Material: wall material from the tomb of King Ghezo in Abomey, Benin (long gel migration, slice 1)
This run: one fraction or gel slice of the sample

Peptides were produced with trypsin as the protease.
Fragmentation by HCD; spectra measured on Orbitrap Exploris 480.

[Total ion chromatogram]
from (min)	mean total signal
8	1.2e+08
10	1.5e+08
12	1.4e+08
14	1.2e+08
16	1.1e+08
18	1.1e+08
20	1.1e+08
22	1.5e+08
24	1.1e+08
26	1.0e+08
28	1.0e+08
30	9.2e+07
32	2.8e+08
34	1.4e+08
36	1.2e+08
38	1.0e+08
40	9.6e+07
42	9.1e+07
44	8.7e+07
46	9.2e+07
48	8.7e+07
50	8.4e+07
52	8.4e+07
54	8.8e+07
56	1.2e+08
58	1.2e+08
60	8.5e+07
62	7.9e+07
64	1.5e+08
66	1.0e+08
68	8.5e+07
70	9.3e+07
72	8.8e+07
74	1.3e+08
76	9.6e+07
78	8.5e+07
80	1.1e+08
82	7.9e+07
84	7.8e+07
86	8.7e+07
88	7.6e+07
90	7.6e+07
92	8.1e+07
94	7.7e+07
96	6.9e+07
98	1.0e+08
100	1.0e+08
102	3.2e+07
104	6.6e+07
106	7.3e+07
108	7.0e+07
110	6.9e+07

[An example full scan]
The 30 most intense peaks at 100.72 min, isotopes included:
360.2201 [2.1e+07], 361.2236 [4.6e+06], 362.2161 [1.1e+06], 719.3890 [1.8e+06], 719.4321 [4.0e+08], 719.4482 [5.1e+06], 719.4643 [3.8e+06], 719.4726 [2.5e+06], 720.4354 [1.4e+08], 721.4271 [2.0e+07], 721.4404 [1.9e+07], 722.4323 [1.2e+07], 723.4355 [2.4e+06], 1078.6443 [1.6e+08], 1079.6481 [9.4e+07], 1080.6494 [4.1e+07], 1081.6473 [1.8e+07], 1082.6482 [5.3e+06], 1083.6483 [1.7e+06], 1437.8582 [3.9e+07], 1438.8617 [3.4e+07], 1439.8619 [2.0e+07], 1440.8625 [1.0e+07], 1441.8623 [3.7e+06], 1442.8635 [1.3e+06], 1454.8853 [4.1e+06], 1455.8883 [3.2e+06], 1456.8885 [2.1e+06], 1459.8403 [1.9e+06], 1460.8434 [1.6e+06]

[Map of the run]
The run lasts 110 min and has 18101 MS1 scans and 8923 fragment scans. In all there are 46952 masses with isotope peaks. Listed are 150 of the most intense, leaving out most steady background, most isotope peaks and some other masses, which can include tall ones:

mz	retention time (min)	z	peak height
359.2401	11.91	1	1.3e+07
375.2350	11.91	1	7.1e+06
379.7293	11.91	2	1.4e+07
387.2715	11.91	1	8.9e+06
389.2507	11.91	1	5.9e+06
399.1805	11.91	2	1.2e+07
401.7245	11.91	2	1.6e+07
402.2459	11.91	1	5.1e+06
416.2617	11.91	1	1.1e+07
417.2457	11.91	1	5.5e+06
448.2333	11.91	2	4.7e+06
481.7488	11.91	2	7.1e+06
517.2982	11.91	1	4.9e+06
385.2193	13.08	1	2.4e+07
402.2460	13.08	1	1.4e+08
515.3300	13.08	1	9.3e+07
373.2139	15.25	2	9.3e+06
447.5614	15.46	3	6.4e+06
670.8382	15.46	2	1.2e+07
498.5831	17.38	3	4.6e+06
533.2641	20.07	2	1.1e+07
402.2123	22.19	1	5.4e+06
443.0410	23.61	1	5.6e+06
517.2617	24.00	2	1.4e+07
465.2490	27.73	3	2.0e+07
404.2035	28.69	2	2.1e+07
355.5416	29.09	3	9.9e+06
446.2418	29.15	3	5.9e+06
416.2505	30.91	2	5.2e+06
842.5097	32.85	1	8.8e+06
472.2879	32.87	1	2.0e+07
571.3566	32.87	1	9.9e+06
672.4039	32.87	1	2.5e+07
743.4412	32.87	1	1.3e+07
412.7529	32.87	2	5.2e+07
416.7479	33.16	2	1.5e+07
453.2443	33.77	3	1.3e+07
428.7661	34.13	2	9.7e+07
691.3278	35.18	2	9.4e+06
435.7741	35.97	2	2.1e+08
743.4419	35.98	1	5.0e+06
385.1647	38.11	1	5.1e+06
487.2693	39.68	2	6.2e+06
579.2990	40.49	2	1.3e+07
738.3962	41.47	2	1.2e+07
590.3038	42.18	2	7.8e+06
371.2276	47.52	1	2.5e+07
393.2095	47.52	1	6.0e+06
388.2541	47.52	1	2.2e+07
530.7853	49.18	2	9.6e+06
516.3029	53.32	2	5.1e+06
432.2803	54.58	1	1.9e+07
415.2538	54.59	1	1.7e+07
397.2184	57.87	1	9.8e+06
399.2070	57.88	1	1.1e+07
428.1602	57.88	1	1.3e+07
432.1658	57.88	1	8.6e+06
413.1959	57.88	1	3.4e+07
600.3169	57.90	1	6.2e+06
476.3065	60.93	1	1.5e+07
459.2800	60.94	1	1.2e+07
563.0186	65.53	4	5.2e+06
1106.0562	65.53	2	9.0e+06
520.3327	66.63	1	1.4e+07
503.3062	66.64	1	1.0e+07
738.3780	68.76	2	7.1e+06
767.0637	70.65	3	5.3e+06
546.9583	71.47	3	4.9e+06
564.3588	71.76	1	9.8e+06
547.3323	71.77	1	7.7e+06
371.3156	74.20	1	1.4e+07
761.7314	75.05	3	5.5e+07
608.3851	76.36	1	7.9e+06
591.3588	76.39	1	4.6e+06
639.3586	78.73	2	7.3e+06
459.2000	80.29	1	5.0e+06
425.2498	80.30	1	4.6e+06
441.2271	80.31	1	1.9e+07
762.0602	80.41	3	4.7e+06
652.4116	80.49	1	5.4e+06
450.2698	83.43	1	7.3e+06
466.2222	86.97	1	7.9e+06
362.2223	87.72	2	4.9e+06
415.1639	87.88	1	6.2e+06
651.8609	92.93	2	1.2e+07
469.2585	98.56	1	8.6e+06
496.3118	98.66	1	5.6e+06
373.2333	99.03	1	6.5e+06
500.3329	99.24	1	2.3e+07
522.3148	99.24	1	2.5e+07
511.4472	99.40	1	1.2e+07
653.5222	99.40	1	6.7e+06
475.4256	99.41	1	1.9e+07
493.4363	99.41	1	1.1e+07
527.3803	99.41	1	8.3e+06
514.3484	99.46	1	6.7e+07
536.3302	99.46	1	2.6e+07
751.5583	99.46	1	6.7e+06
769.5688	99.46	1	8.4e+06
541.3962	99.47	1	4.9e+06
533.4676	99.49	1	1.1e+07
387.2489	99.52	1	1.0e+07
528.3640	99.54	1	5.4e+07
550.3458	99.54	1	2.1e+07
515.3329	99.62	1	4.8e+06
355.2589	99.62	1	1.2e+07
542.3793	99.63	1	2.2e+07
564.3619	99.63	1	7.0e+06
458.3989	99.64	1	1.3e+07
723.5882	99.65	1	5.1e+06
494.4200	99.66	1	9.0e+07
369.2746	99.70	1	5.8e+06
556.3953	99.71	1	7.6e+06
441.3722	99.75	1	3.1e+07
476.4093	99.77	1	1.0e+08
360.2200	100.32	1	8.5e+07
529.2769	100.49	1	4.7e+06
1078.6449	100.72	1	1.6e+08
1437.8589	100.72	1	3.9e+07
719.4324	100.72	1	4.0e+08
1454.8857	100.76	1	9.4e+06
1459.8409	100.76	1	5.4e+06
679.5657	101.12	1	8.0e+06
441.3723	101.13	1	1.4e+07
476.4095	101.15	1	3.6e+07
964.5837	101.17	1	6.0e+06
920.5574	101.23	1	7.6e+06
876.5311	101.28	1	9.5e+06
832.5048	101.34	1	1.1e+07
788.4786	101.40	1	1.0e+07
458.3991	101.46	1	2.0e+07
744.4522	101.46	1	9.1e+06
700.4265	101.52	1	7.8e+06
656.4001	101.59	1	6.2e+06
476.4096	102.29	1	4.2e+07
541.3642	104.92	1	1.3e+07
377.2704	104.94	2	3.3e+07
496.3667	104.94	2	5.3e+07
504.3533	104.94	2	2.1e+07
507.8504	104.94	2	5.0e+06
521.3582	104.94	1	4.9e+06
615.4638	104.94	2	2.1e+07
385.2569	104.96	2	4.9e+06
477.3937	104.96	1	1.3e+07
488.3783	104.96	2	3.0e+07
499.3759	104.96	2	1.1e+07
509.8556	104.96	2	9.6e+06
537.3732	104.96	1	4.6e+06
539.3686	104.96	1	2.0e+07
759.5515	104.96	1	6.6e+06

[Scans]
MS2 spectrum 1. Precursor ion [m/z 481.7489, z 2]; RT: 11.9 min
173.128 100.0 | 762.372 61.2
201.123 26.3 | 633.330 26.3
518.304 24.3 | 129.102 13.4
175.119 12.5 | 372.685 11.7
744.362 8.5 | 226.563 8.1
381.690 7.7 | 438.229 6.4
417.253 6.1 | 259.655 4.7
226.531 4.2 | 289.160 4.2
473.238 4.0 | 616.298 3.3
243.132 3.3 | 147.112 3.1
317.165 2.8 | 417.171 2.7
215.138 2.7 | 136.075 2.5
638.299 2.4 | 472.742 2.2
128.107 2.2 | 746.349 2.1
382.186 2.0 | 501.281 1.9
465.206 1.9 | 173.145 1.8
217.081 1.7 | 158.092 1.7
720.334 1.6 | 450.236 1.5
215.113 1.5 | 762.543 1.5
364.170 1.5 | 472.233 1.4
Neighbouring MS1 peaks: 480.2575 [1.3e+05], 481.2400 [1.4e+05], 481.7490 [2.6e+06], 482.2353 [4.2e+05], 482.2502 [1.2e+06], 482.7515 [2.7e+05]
Marked peaks: y1 +R (175.12), y2 +N (289.16), y3 +K (417.25), y4 +T (518.30), y4^2+ (259.66), y5 +D (633.33), y5^2+ (317.17), y6 +E (762.37), y6^2+ (381.69), y7^2+ +L (438.23), b2 +SL (201.12), y1-17 (158.09), y4-17 (501.28), y5-17 (616.30), y6-18 (744.36), y6-18^2+ (372.69), a2 (173.13), parent-18^2+ (472.74), parent-17^2+ (473.24), internal-LE-28 (215.14), internal-DT (217.08), internal-LE (243.13)
Best candidate: SLEDTKNR
P(correct): 0.99
Also possible: none close

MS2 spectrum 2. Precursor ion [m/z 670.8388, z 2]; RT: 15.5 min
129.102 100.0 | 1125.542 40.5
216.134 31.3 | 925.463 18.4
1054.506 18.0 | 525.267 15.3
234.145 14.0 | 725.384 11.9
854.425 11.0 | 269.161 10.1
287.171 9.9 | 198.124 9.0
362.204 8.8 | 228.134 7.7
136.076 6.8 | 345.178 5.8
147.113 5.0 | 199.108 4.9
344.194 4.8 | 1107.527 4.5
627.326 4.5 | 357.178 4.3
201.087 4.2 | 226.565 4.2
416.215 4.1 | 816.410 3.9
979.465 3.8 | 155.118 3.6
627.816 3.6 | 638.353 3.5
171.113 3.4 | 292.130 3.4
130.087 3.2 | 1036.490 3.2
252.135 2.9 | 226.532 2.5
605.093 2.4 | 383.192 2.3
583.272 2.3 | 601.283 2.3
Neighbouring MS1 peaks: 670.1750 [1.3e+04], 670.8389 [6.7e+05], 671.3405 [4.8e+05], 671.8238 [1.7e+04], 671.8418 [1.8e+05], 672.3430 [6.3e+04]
Marked peaks: y1 +K (147.11), y2 +S (234.15), y3 +Q (362.20), y4 +Y (525.27), y5 +L (638.35), y6 +S (725.38), y7 +E (854.43), y8 +A (925.46), y9 +E (1054.51), y10 +A (1125.54), y11^2+ +K (627.33), b2 +SK (216.13), b3 +A (287.17), b4 +E (416.22), b8 (816.41), b9 +Y (979.47), b10 +Q (1107.53), y1-18 (129.10), y1-17 (130.09), y3-18 (344.19), y3-17 (345.18), y9-18 (1036.49), b2-18 (198.12), b2-17 (199.11), b3-18 (269.16), internal-AE (201.09), internal-YQ (292.13), Y immonium (136.08)
Best candidate: SKAEAESLYQSK
P(correct): 0.99
Also possible: none close

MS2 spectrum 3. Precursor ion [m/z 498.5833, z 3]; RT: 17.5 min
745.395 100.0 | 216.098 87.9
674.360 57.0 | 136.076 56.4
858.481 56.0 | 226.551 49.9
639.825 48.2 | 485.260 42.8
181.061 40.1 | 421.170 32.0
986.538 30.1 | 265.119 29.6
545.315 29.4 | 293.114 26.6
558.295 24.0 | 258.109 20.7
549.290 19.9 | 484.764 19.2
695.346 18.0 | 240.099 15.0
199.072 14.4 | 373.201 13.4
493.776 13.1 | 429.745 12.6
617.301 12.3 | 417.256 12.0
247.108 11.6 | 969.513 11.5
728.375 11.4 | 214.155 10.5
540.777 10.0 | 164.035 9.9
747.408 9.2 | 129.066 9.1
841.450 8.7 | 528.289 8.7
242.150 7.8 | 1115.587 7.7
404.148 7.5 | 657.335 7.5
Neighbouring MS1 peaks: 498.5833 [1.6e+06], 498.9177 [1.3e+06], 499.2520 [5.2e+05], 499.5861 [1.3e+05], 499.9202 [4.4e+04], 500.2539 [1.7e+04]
Marked peaks: y3 +NRK (417.26), y4 +Q (545.32), y5 +E (674.36), y6 +A (745.40), y6^2+ (373.20), y7 +L (858.48), y7^2+ (429.75), y8 +Q (986.54), y8^2+ (493.78), y9 +E (1115.59), y9^2+ (558.30), y10^2+ +Y (639.83), b2 +SQ (216.10), y4-17 (528.29), y5-17 (657.34), y6-17 (728.38), y7-17 (841.45), y8-17 (969.51), y8-18^2+ (484.76), y8-17^2+ (485.26), y9-18^2+ (549.29), y11-17^2+ (695.35), b2-17 (199.07), internal-QL-28 (214.16), internal-EQ-18 (240.10), internal-QL (242.15), internal-EQ (258.11), internal-YE-28 (265.12), internal-YE (293.11), internal-QYE (421.17), Y immonium (136.08)
Best candidate: SQYEQLAEQNRK
P(correct): 0.99
Also possible: none close

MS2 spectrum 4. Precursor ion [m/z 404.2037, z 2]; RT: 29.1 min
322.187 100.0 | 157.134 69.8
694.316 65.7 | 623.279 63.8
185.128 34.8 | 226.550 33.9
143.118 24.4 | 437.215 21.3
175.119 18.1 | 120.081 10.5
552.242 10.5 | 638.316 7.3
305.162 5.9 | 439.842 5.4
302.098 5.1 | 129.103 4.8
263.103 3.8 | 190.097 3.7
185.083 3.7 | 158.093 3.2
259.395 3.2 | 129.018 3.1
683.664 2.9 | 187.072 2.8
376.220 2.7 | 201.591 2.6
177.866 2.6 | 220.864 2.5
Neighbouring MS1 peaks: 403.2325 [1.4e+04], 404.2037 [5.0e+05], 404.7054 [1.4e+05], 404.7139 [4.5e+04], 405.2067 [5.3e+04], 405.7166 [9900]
Marked peaks: y1 +R (175.12), y2 +F (322.19), y3 +D (437.22), y4 +D (552.24), y5 +A (623.28), y6 +A (694.32), b2 +LA (185.13), y1-17 (158.09), y2-17 (305.16), a2 (157.13), internal-AD (187.07), internal-DF (263.10), internal-ADD (302.10), F immonium (120.08)
Best candidate: LAADDFR
P(correct): 0.99
Also possible: none close

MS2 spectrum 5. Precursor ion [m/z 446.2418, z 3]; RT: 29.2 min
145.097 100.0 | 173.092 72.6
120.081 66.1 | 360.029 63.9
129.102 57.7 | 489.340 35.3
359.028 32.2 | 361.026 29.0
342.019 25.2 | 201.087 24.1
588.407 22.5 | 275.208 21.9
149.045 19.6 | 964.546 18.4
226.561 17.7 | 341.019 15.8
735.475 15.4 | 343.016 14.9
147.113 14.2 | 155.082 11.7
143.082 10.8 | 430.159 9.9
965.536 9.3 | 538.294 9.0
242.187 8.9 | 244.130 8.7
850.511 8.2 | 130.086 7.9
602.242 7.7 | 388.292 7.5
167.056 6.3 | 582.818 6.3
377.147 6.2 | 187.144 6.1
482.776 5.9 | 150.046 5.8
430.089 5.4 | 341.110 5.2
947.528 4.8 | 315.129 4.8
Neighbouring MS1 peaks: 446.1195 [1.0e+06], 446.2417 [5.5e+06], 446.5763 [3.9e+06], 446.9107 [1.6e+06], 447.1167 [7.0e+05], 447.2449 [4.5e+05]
Marked peaks: y1 +K (147.11), y2 +K (275.21), y3 +L (388.29), y4 +T (489.34), y5 +V (588.41), y6 +F (735.48), y7 +D (850.51), y8 +N (964.55), y8^2+ (482.78), y10^2+ +AE (582.82), b2 +TA (173.09), b3 +A (244.13), b6 +END (602.24), y1-18 (129.10), y1-17 (130.09), y8-17 (947.53), y9-18^2+ (538.29), b2-18 (155.08), a2 (145.10), internal-AA (143.08), internal-AE (201.09), internal-LK (242.19), internal-AEN (315.13), internal-NDF (377.15), internal-AEND (430.16), F immonium (120.08)
Best candidate: TAAENDFVTLKK
P(correct): 0.99
Also possible: none close

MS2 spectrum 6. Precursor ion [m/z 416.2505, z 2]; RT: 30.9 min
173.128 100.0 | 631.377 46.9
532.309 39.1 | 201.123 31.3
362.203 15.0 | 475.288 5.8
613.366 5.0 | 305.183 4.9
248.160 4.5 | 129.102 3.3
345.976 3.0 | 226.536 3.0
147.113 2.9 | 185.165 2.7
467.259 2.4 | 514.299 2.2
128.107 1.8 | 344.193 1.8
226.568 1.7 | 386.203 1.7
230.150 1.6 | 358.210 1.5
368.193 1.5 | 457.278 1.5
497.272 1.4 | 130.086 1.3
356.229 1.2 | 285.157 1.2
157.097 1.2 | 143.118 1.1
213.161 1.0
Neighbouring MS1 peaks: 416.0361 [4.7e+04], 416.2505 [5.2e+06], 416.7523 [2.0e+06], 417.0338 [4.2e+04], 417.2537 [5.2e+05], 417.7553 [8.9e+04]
Marked peaks: y1 +K (147.11), y2 +T (248.16), y3 +G (305.18), y4 +G (362.20), y5 +L (475.29), y6 +G (532.31), y7 +V (631.38), b2 +SL (201.12), y1-18 (129.10), y1-17 (130.09), y2-18 (230.15), y4-18 (344.19), y5-18 (457.28), y6-18 (514.30), y7-18 (613.37), a2 (173.13), internal-VG (157.10), internal-LV-28 (185.17), internal-LV (213.16), internal-GLGG (285.16)
Best candidate: SLVGLGGTK
P(correct): 0.99
Also possible: none close

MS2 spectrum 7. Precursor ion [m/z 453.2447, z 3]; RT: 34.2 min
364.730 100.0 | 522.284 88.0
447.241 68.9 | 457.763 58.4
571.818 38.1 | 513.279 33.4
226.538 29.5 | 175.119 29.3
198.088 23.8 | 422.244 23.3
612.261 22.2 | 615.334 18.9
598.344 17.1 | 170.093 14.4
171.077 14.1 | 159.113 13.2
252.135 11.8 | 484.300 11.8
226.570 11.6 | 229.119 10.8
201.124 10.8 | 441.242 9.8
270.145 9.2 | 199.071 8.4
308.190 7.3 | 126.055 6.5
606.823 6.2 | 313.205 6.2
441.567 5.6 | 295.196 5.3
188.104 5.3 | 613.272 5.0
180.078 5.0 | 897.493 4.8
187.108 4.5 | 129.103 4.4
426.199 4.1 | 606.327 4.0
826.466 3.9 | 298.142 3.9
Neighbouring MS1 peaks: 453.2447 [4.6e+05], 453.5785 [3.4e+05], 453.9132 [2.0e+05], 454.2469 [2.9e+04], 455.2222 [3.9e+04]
Marked peaks: y1 +R (175.12), y5^2+ (308.19), y6^2+ +I (364.73), y7^2+ +D (422.24), y8^2+ +A (457.76), y9^2+ +E (522.28), y10^2+ +V (571.82), y11^2+ +S (615.33), y4-17 (484.30), y5-17 (598.34), y8-17 (897.49), y9-18^2+ (513.28), y11-18^2+ (606.33), y11-17^2+ (606.82), b2-18 (198.09), b2-17 (199.07), b3-17 (298.14), b4-18 (426.20), b6-18 (612.26), a2 (188.10), parent-18^3+ (447.24), internal-SV-28 (159.11), internal-SV (187.11), internal-VE-28 (201.12), internal-VE (229.12)
Best candidate: QSVEADINGLRR
P(correct): 0.99
Also possible: none close

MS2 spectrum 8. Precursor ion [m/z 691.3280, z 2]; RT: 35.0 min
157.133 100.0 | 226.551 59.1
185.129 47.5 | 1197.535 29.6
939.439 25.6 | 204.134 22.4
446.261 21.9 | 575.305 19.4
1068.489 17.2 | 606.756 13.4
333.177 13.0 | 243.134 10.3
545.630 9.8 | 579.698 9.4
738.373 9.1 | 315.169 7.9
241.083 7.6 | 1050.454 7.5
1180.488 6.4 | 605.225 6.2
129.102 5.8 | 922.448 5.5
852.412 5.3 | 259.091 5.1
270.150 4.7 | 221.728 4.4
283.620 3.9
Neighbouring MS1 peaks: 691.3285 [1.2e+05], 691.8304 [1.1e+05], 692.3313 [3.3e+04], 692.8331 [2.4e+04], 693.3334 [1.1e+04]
Marked peaks: y2 +GK (204.13), y3 +E (333.18), y4 +L (446.26), y5 +E (575.31), y6 +Y (738.37), y7 +N (852.41), y8 +S (939.44), y9 +E (1068.49), y10 +E (1197.54), b2 +AL (185.13), y1-18 (129.10), y3-18 (315.17), y10-17 (1180.49), a2 (157.13), internal-EE-18 (241.08), internal-LE (243.13), internal-EE (259.09)
Best candidate: ALEESNYELEGK
P(correct): 0.99
Also possible: none close

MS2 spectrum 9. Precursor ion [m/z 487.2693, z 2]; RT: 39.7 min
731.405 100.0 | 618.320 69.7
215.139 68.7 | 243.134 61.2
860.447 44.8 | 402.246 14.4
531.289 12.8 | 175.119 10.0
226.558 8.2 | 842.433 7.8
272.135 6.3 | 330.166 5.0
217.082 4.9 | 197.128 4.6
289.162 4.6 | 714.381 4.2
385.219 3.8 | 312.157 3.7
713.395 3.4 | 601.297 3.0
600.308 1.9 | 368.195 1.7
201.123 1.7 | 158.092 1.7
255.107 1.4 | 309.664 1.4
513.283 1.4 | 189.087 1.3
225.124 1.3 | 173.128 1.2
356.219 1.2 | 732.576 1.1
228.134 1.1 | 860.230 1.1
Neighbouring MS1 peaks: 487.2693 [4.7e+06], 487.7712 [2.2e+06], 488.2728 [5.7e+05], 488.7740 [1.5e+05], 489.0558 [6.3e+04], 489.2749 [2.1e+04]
Marked peaks: y1 +R (175.12), y2 +N (289.16), y3 +L (402.25), y4 +E (531.29), y5 +S (618.32), y5^2+ (309.66), y6 +I (731.41), y7 +E (860.45), b2 +IE (243.13), b3 +I (356.22), y1-17 (158.09), y2-17 (272.14), y3-17 (385.22), y4-18 (513.28), y5-18 (600.31), y5-17 (601.30), y6-18 (713.40), y6-17 (714.38), y7-18 (842.43), b2-18 (225.12), a2 (215.14), internal-IS-28 (173.13), internal-SE-28 (189.09), internal-IS (201.12), internal-SE (217.08), internal-LN (228.13), internal-EIS-18 (312.16), internal-EIS (330.17)
Best candidate: IEISELNR
P(correct): 0.99
Also possible: none close

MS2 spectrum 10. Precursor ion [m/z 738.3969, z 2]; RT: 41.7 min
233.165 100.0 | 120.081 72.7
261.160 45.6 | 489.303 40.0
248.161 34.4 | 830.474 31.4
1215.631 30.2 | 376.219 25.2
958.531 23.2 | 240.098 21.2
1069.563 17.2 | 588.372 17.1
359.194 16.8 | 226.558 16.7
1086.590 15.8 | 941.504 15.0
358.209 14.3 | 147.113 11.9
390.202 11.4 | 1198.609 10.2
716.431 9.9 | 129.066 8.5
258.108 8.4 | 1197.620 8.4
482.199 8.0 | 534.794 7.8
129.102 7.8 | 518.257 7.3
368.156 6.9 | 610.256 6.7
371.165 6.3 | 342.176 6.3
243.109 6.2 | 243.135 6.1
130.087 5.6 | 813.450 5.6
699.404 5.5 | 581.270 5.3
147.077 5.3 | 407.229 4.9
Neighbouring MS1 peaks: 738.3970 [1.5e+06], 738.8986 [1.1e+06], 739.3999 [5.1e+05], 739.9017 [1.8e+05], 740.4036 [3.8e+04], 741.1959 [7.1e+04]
Marked peaks: y1 +K (147.11), y2 +T (248.16), y3 +Q (376.22), y4 +L (489.30), y5 +V (588.37), y6 +Q (716.43), y7 +N (830.47), y8 +Q (958.53), y9 +Q (1086.59), y10 +E (1215.63), b2 +FL (261.16), b3 +E (390.20), b4 +Q (518.26), y1-18 (129.10), y1-17 (130.09), y3-18 (358.21), y3-17 (359.19), y6-17 (699.40), y7-17 (813.45), y7-17^2+ (407.23), y8-17 (941.50), y9-17 (1069.56), y9-18^2+ (534.79), y10-18 (1197.62), y10-17 (1198.61), a2 (233.17), internal-EQ-18 (240.10), internal-QN (243.11), internal-LE (243.14), internal-EQ (258.11), internal-NQV (342.18), internal-QQN (371.17), F immonium (120.08)
Best candidate: FLEQQNQVLQTK
P(correct): 0.99
Also possible: none close

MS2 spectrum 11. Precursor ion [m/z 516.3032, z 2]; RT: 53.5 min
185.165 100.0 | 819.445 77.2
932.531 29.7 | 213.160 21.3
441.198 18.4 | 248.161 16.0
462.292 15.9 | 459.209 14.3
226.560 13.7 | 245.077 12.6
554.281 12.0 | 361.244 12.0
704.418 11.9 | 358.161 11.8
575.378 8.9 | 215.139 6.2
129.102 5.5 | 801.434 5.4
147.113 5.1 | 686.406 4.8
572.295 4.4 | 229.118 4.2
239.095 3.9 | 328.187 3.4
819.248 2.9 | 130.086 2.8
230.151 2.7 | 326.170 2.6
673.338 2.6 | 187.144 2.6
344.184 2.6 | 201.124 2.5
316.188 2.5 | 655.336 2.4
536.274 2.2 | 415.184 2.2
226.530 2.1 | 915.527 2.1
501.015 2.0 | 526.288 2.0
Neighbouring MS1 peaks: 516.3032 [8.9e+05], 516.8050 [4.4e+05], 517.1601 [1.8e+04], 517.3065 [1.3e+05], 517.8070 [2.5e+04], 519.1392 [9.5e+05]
Marked peaks: y1 +K (147.11), y2 +T (248.16), y3 +L (361.24), y4 +T (462.29), y5 +L (575.38), y6 +E (704.42), y7 +D (819.45), y8 +L (932.53), b2 +VL (213.16), b3 +D (328.19), y1-18 (129.10), y1-17 (130.09), y2-18 (230.15), y6-18 (686.41), y7-18 (801.43), a2 (185.17), internal-LT-28 (187.14), internal-LD-28 (201.12), internal-LT (215.14), internal-LD (229.12), internal-DE (245.08), internal-TLT (316.19), internal-ELT-18 (326.17), internal-ELT (344.18), internal-LDE (358.16), internal-DELT (459.21)
Best candidate: VLDELTLTK
P(correct): 0.99
Also possible: none close

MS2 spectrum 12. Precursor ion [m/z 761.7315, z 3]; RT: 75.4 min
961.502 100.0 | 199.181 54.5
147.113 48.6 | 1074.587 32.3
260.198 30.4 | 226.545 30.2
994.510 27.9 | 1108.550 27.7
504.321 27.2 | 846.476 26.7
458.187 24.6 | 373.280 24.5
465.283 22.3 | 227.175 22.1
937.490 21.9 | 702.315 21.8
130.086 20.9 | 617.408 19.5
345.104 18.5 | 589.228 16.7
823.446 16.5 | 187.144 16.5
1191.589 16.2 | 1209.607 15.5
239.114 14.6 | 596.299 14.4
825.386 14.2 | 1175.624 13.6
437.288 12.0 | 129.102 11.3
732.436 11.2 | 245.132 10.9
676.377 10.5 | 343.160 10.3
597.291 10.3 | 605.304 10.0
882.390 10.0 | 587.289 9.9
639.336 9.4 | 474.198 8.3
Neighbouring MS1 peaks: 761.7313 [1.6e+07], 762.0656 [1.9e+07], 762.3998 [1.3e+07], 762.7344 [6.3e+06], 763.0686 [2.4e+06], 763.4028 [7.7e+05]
Marked peaks: y1 +K (147.11), y2 +I (260.20), y3 +L (373.28), y3^2+ (187.14), y4 +M (504.32), y5 +I (617.41), y6 +D (732.44), y7 +N (846.48), y8 +D (961.50), y9 +L (1074.59), y10 +T (1175.62), b2 +II (227.18), b4 +TH (465.28), b6 +PN (676.38), b7 +F (823.45), b8 +N (937.49), b9 +G (994.51), b10 +N (1108.55), b11 +T (1209.61), b11^2+ (605.30), y1-18 (129.10), y1-17 (130.09), b11-18 (1191.59), b11-18^2+ (596.30), b15-17^2+ (825.39), a2 (199.18), a4 (437.29), internal-TH (239.11), internal-IM (245.13), internal-LDN (343.16), internal-DND (345.10), internal-LDND (458.19), internal-NDIM (474.20)
Best candidate: IITHPNFNGNTLDNDIMLIK
P(correct): 0.99
Also possible: none close

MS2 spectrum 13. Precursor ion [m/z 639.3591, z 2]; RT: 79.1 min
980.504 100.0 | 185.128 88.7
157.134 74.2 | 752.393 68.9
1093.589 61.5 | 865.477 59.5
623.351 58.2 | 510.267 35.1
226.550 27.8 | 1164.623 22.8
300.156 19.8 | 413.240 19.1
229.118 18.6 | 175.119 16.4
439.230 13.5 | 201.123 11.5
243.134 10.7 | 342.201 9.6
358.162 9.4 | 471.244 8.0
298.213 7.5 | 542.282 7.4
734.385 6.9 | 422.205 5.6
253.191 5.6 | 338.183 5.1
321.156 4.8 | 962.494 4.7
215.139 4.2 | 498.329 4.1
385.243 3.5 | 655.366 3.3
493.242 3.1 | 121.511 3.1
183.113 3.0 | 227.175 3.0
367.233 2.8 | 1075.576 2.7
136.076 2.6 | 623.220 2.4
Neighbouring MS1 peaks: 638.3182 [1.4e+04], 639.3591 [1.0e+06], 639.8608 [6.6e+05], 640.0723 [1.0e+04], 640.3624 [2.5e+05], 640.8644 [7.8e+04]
Marked peaks: y1 +R (175.12), y2 +Y (338.18), y3 +T (439.23), y4 +A (510.27), y5 +I (623.35), y6 +E (752.39), y7 +I (865.48), y8 +D (980.50), y9 +L (1093.59), y10 +A (1164.62), b2 +LA (185.13), b3 +L (298.21), b4 +D (413.24), b6 +IE (655.37), y2-17 (321.16), y3-17 (422.21), y4-17 (493.24), y6-18 (734.39), y8-18 (962.49), y9-18 (1075.58), a2 (157.13), a4 (385.24), internal-LD-28 (201.12), internal-IE-28 (215.14), internal-LD (229.12), internal-IE (243.13), internal-ALD (300.16), internal-LDI (342.20), internal-DIE (358.16), internal-LDIE (471.24), Y immonium (136.08)
Best candidate: LALDIEIATYR
P(correct): 0.50
Also possible: LALDLEIATYR 0.50
These differ only by I and L, which have the same mass.

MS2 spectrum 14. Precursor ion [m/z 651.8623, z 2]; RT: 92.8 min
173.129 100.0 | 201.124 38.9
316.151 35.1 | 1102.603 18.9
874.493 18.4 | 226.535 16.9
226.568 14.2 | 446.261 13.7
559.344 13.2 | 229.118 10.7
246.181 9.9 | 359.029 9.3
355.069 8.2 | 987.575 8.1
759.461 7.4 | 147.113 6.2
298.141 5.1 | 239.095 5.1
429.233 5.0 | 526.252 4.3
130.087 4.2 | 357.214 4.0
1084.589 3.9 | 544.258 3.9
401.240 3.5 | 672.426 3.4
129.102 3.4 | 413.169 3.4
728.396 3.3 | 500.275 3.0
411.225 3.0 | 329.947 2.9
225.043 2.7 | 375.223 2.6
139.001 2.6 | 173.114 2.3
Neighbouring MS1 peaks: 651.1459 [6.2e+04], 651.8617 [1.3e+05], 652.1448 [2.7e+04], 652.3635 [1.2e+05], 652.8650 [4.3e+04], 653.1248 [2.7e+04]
Marked peaks: y1 +K (147.11), y2 +V (246.18), y3 +E (375.22), y4 +A (446.26), y5 +I (559.34), y6 +I (672.43), y7 +S (759.46), y8 +D (874.49), y9 +L (987.58), y10 +D (1102.60), b2 +SL (201.12), b3 +D (316.15), b4 +L (429.23), b5 +D (544.26), y1-18 (129.10), y1-17 (130.09), y3-18 (357.21), y10-18 (1084.59), b3-18 (298.14), b4-18 (411.23), b5-18 (526.25), a2 (173.13), a4 (401.24), internal-LD (229.12)
Best candidate: SLDLDSIIAEVK
P(correct): 0.99
Also possible: none close

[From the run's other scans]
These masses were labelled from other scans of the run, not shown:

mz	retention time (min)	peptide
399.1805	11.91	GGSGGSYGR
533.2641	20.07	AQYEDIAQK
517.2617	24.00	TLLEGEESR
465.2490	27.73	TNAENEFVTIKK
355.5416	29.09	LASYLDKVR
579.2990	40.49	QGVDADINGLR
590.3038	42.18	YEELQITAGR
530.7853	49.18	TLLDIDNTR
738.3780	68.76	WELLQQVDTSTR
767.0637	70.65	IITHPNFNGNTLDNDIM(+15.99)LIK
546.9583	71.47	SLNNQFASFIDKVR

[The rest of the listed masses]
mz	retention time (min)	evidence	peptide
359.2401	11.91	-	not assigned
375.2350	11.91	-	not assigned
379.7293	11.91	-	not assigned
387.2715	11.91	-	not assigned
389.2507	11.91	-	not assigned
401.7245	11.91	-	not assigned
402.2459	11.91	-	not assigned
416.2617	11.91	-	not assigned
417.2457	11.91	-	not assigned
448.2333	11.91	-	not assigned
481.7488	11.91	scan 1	SLEDTKNR
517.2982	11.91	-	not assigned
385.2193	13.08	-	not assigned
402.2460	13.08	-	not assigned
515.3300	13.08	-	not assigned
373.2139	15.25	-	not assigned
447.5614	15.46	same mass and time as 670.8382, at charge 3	SKAEAESLYQSK
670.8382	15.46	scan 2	SKAEAESLYQSK
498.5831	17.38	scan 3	SQYEQLAEQNRK
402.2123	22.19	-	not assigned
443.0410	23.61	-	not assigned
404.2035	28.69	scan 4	LAADDFR
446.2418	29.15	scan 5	TAAENDFVTLKK
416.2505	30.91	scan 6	SLVGLGGTK
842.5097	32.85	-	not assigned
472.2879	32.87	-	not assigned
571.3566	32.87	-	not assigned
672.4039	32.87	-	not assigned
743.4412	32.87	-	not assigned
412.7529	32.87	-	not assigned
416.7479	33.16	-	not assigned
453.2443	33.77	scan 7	QSVEADINGLRR
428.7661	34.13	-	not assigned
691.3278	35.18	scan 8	ALEESNYELEGK
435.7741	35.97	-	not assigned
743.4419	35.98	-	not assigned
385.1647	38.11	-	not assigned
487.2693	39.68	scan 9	IEISELNR
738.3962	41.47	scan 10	FLEQQNQVLQTK
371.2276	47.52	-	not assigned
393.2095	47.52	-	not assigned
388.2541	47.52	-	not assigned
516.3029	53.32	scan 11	VLDELTLTK
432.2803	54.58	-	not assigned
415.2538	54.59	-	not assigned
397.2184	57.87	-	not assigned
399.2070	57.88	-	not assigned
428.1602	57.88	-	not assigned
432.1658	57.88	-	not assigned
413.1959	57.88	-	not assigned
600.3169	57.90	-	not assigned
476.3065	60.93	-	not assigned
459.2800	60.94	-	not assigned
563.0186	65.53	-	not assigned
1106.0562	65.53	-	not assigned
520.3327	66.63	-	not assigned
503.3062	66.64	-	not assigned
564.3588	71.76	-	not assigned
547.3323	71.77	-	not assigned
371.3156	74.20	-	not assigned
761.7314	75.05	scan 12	IITHPNFNGNTLDNDIMLIK
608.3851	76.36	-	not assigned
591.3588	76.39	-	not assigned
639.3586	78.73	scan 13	LALDIEIATYR (I or L uncertain)
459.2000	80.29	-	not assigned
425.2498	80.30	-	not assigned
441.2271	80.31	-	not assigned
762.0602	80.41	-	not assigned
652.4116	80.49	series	likely a PEG-type polymer or detergent, in a series 44.026 Da apart in neutral mass
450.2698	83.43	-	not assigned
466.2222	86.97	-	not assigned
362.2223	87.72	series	likely a PEG-type polymer or detergent, in a series 44.026 Da apart in neutral mass
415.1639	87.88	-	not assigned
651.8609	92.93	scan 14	SLDLDSIIAEVK
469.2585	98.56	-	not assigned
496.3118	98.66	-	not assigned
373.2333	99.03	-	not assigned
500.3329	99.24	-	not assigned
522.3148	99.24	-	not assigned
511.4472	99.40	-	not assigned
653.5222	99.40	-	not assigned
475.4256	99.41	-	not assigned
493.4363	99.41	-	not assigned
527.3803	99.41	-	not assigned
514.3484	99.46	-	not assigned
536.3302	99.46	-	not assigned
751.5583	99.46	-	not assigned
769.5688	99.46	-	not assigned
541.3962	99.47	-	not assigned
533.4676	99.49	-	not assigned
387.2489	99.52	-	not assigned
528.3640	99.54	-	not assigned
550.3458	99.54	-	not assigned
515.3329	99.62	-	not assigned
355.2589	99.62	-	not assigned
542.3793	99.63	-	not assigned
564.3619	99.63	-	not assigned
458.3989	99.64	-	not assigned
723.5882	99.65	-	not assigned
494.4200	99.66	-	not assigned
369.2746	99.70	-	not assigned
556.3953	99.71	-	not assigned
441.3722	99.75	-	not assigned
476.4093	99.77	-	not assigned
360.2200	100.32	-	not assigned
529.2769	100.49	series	likely a PEG-type polymer or detergent, in a series 44.026 Da apart in neutral mass
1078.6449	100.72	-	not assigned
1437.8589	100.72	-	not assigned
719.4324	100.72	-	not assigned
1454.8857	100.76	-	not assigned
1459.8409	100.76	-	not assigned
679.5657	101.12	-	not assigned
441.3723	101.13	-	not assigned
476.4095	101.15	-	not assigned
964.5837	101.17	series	likely a PEG-type polymer or detergent, in a series 44.026 Da apart in neutral mass
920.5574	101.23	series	likely a PEG-type polymer or detergent, in a series 44.026 Da apart in neutral mass
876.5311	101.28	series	likely a PEG-type polymer or detergent, in a series 44.026 Da apart in neutral mass
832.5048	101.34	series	likely a PEG-type polymer or detergent, in a series 44.026 Da apart in neutral mass
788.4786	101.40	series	likely a PEG-type polymer or detergent, in a series 44.026 Da apart in neutral mass
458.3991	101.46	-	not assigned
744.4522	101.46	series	likely a PEG-type polymer or detergent, in a series 44.026 Da apart in neutral mass
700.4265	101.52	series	likely a PEG-type polymer or detergent, in a series 44.026 Da apart in neutral mass
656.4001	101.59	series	likely a PEG-type polymer or detergent, in a series 44.026 Da apart in neutral mass
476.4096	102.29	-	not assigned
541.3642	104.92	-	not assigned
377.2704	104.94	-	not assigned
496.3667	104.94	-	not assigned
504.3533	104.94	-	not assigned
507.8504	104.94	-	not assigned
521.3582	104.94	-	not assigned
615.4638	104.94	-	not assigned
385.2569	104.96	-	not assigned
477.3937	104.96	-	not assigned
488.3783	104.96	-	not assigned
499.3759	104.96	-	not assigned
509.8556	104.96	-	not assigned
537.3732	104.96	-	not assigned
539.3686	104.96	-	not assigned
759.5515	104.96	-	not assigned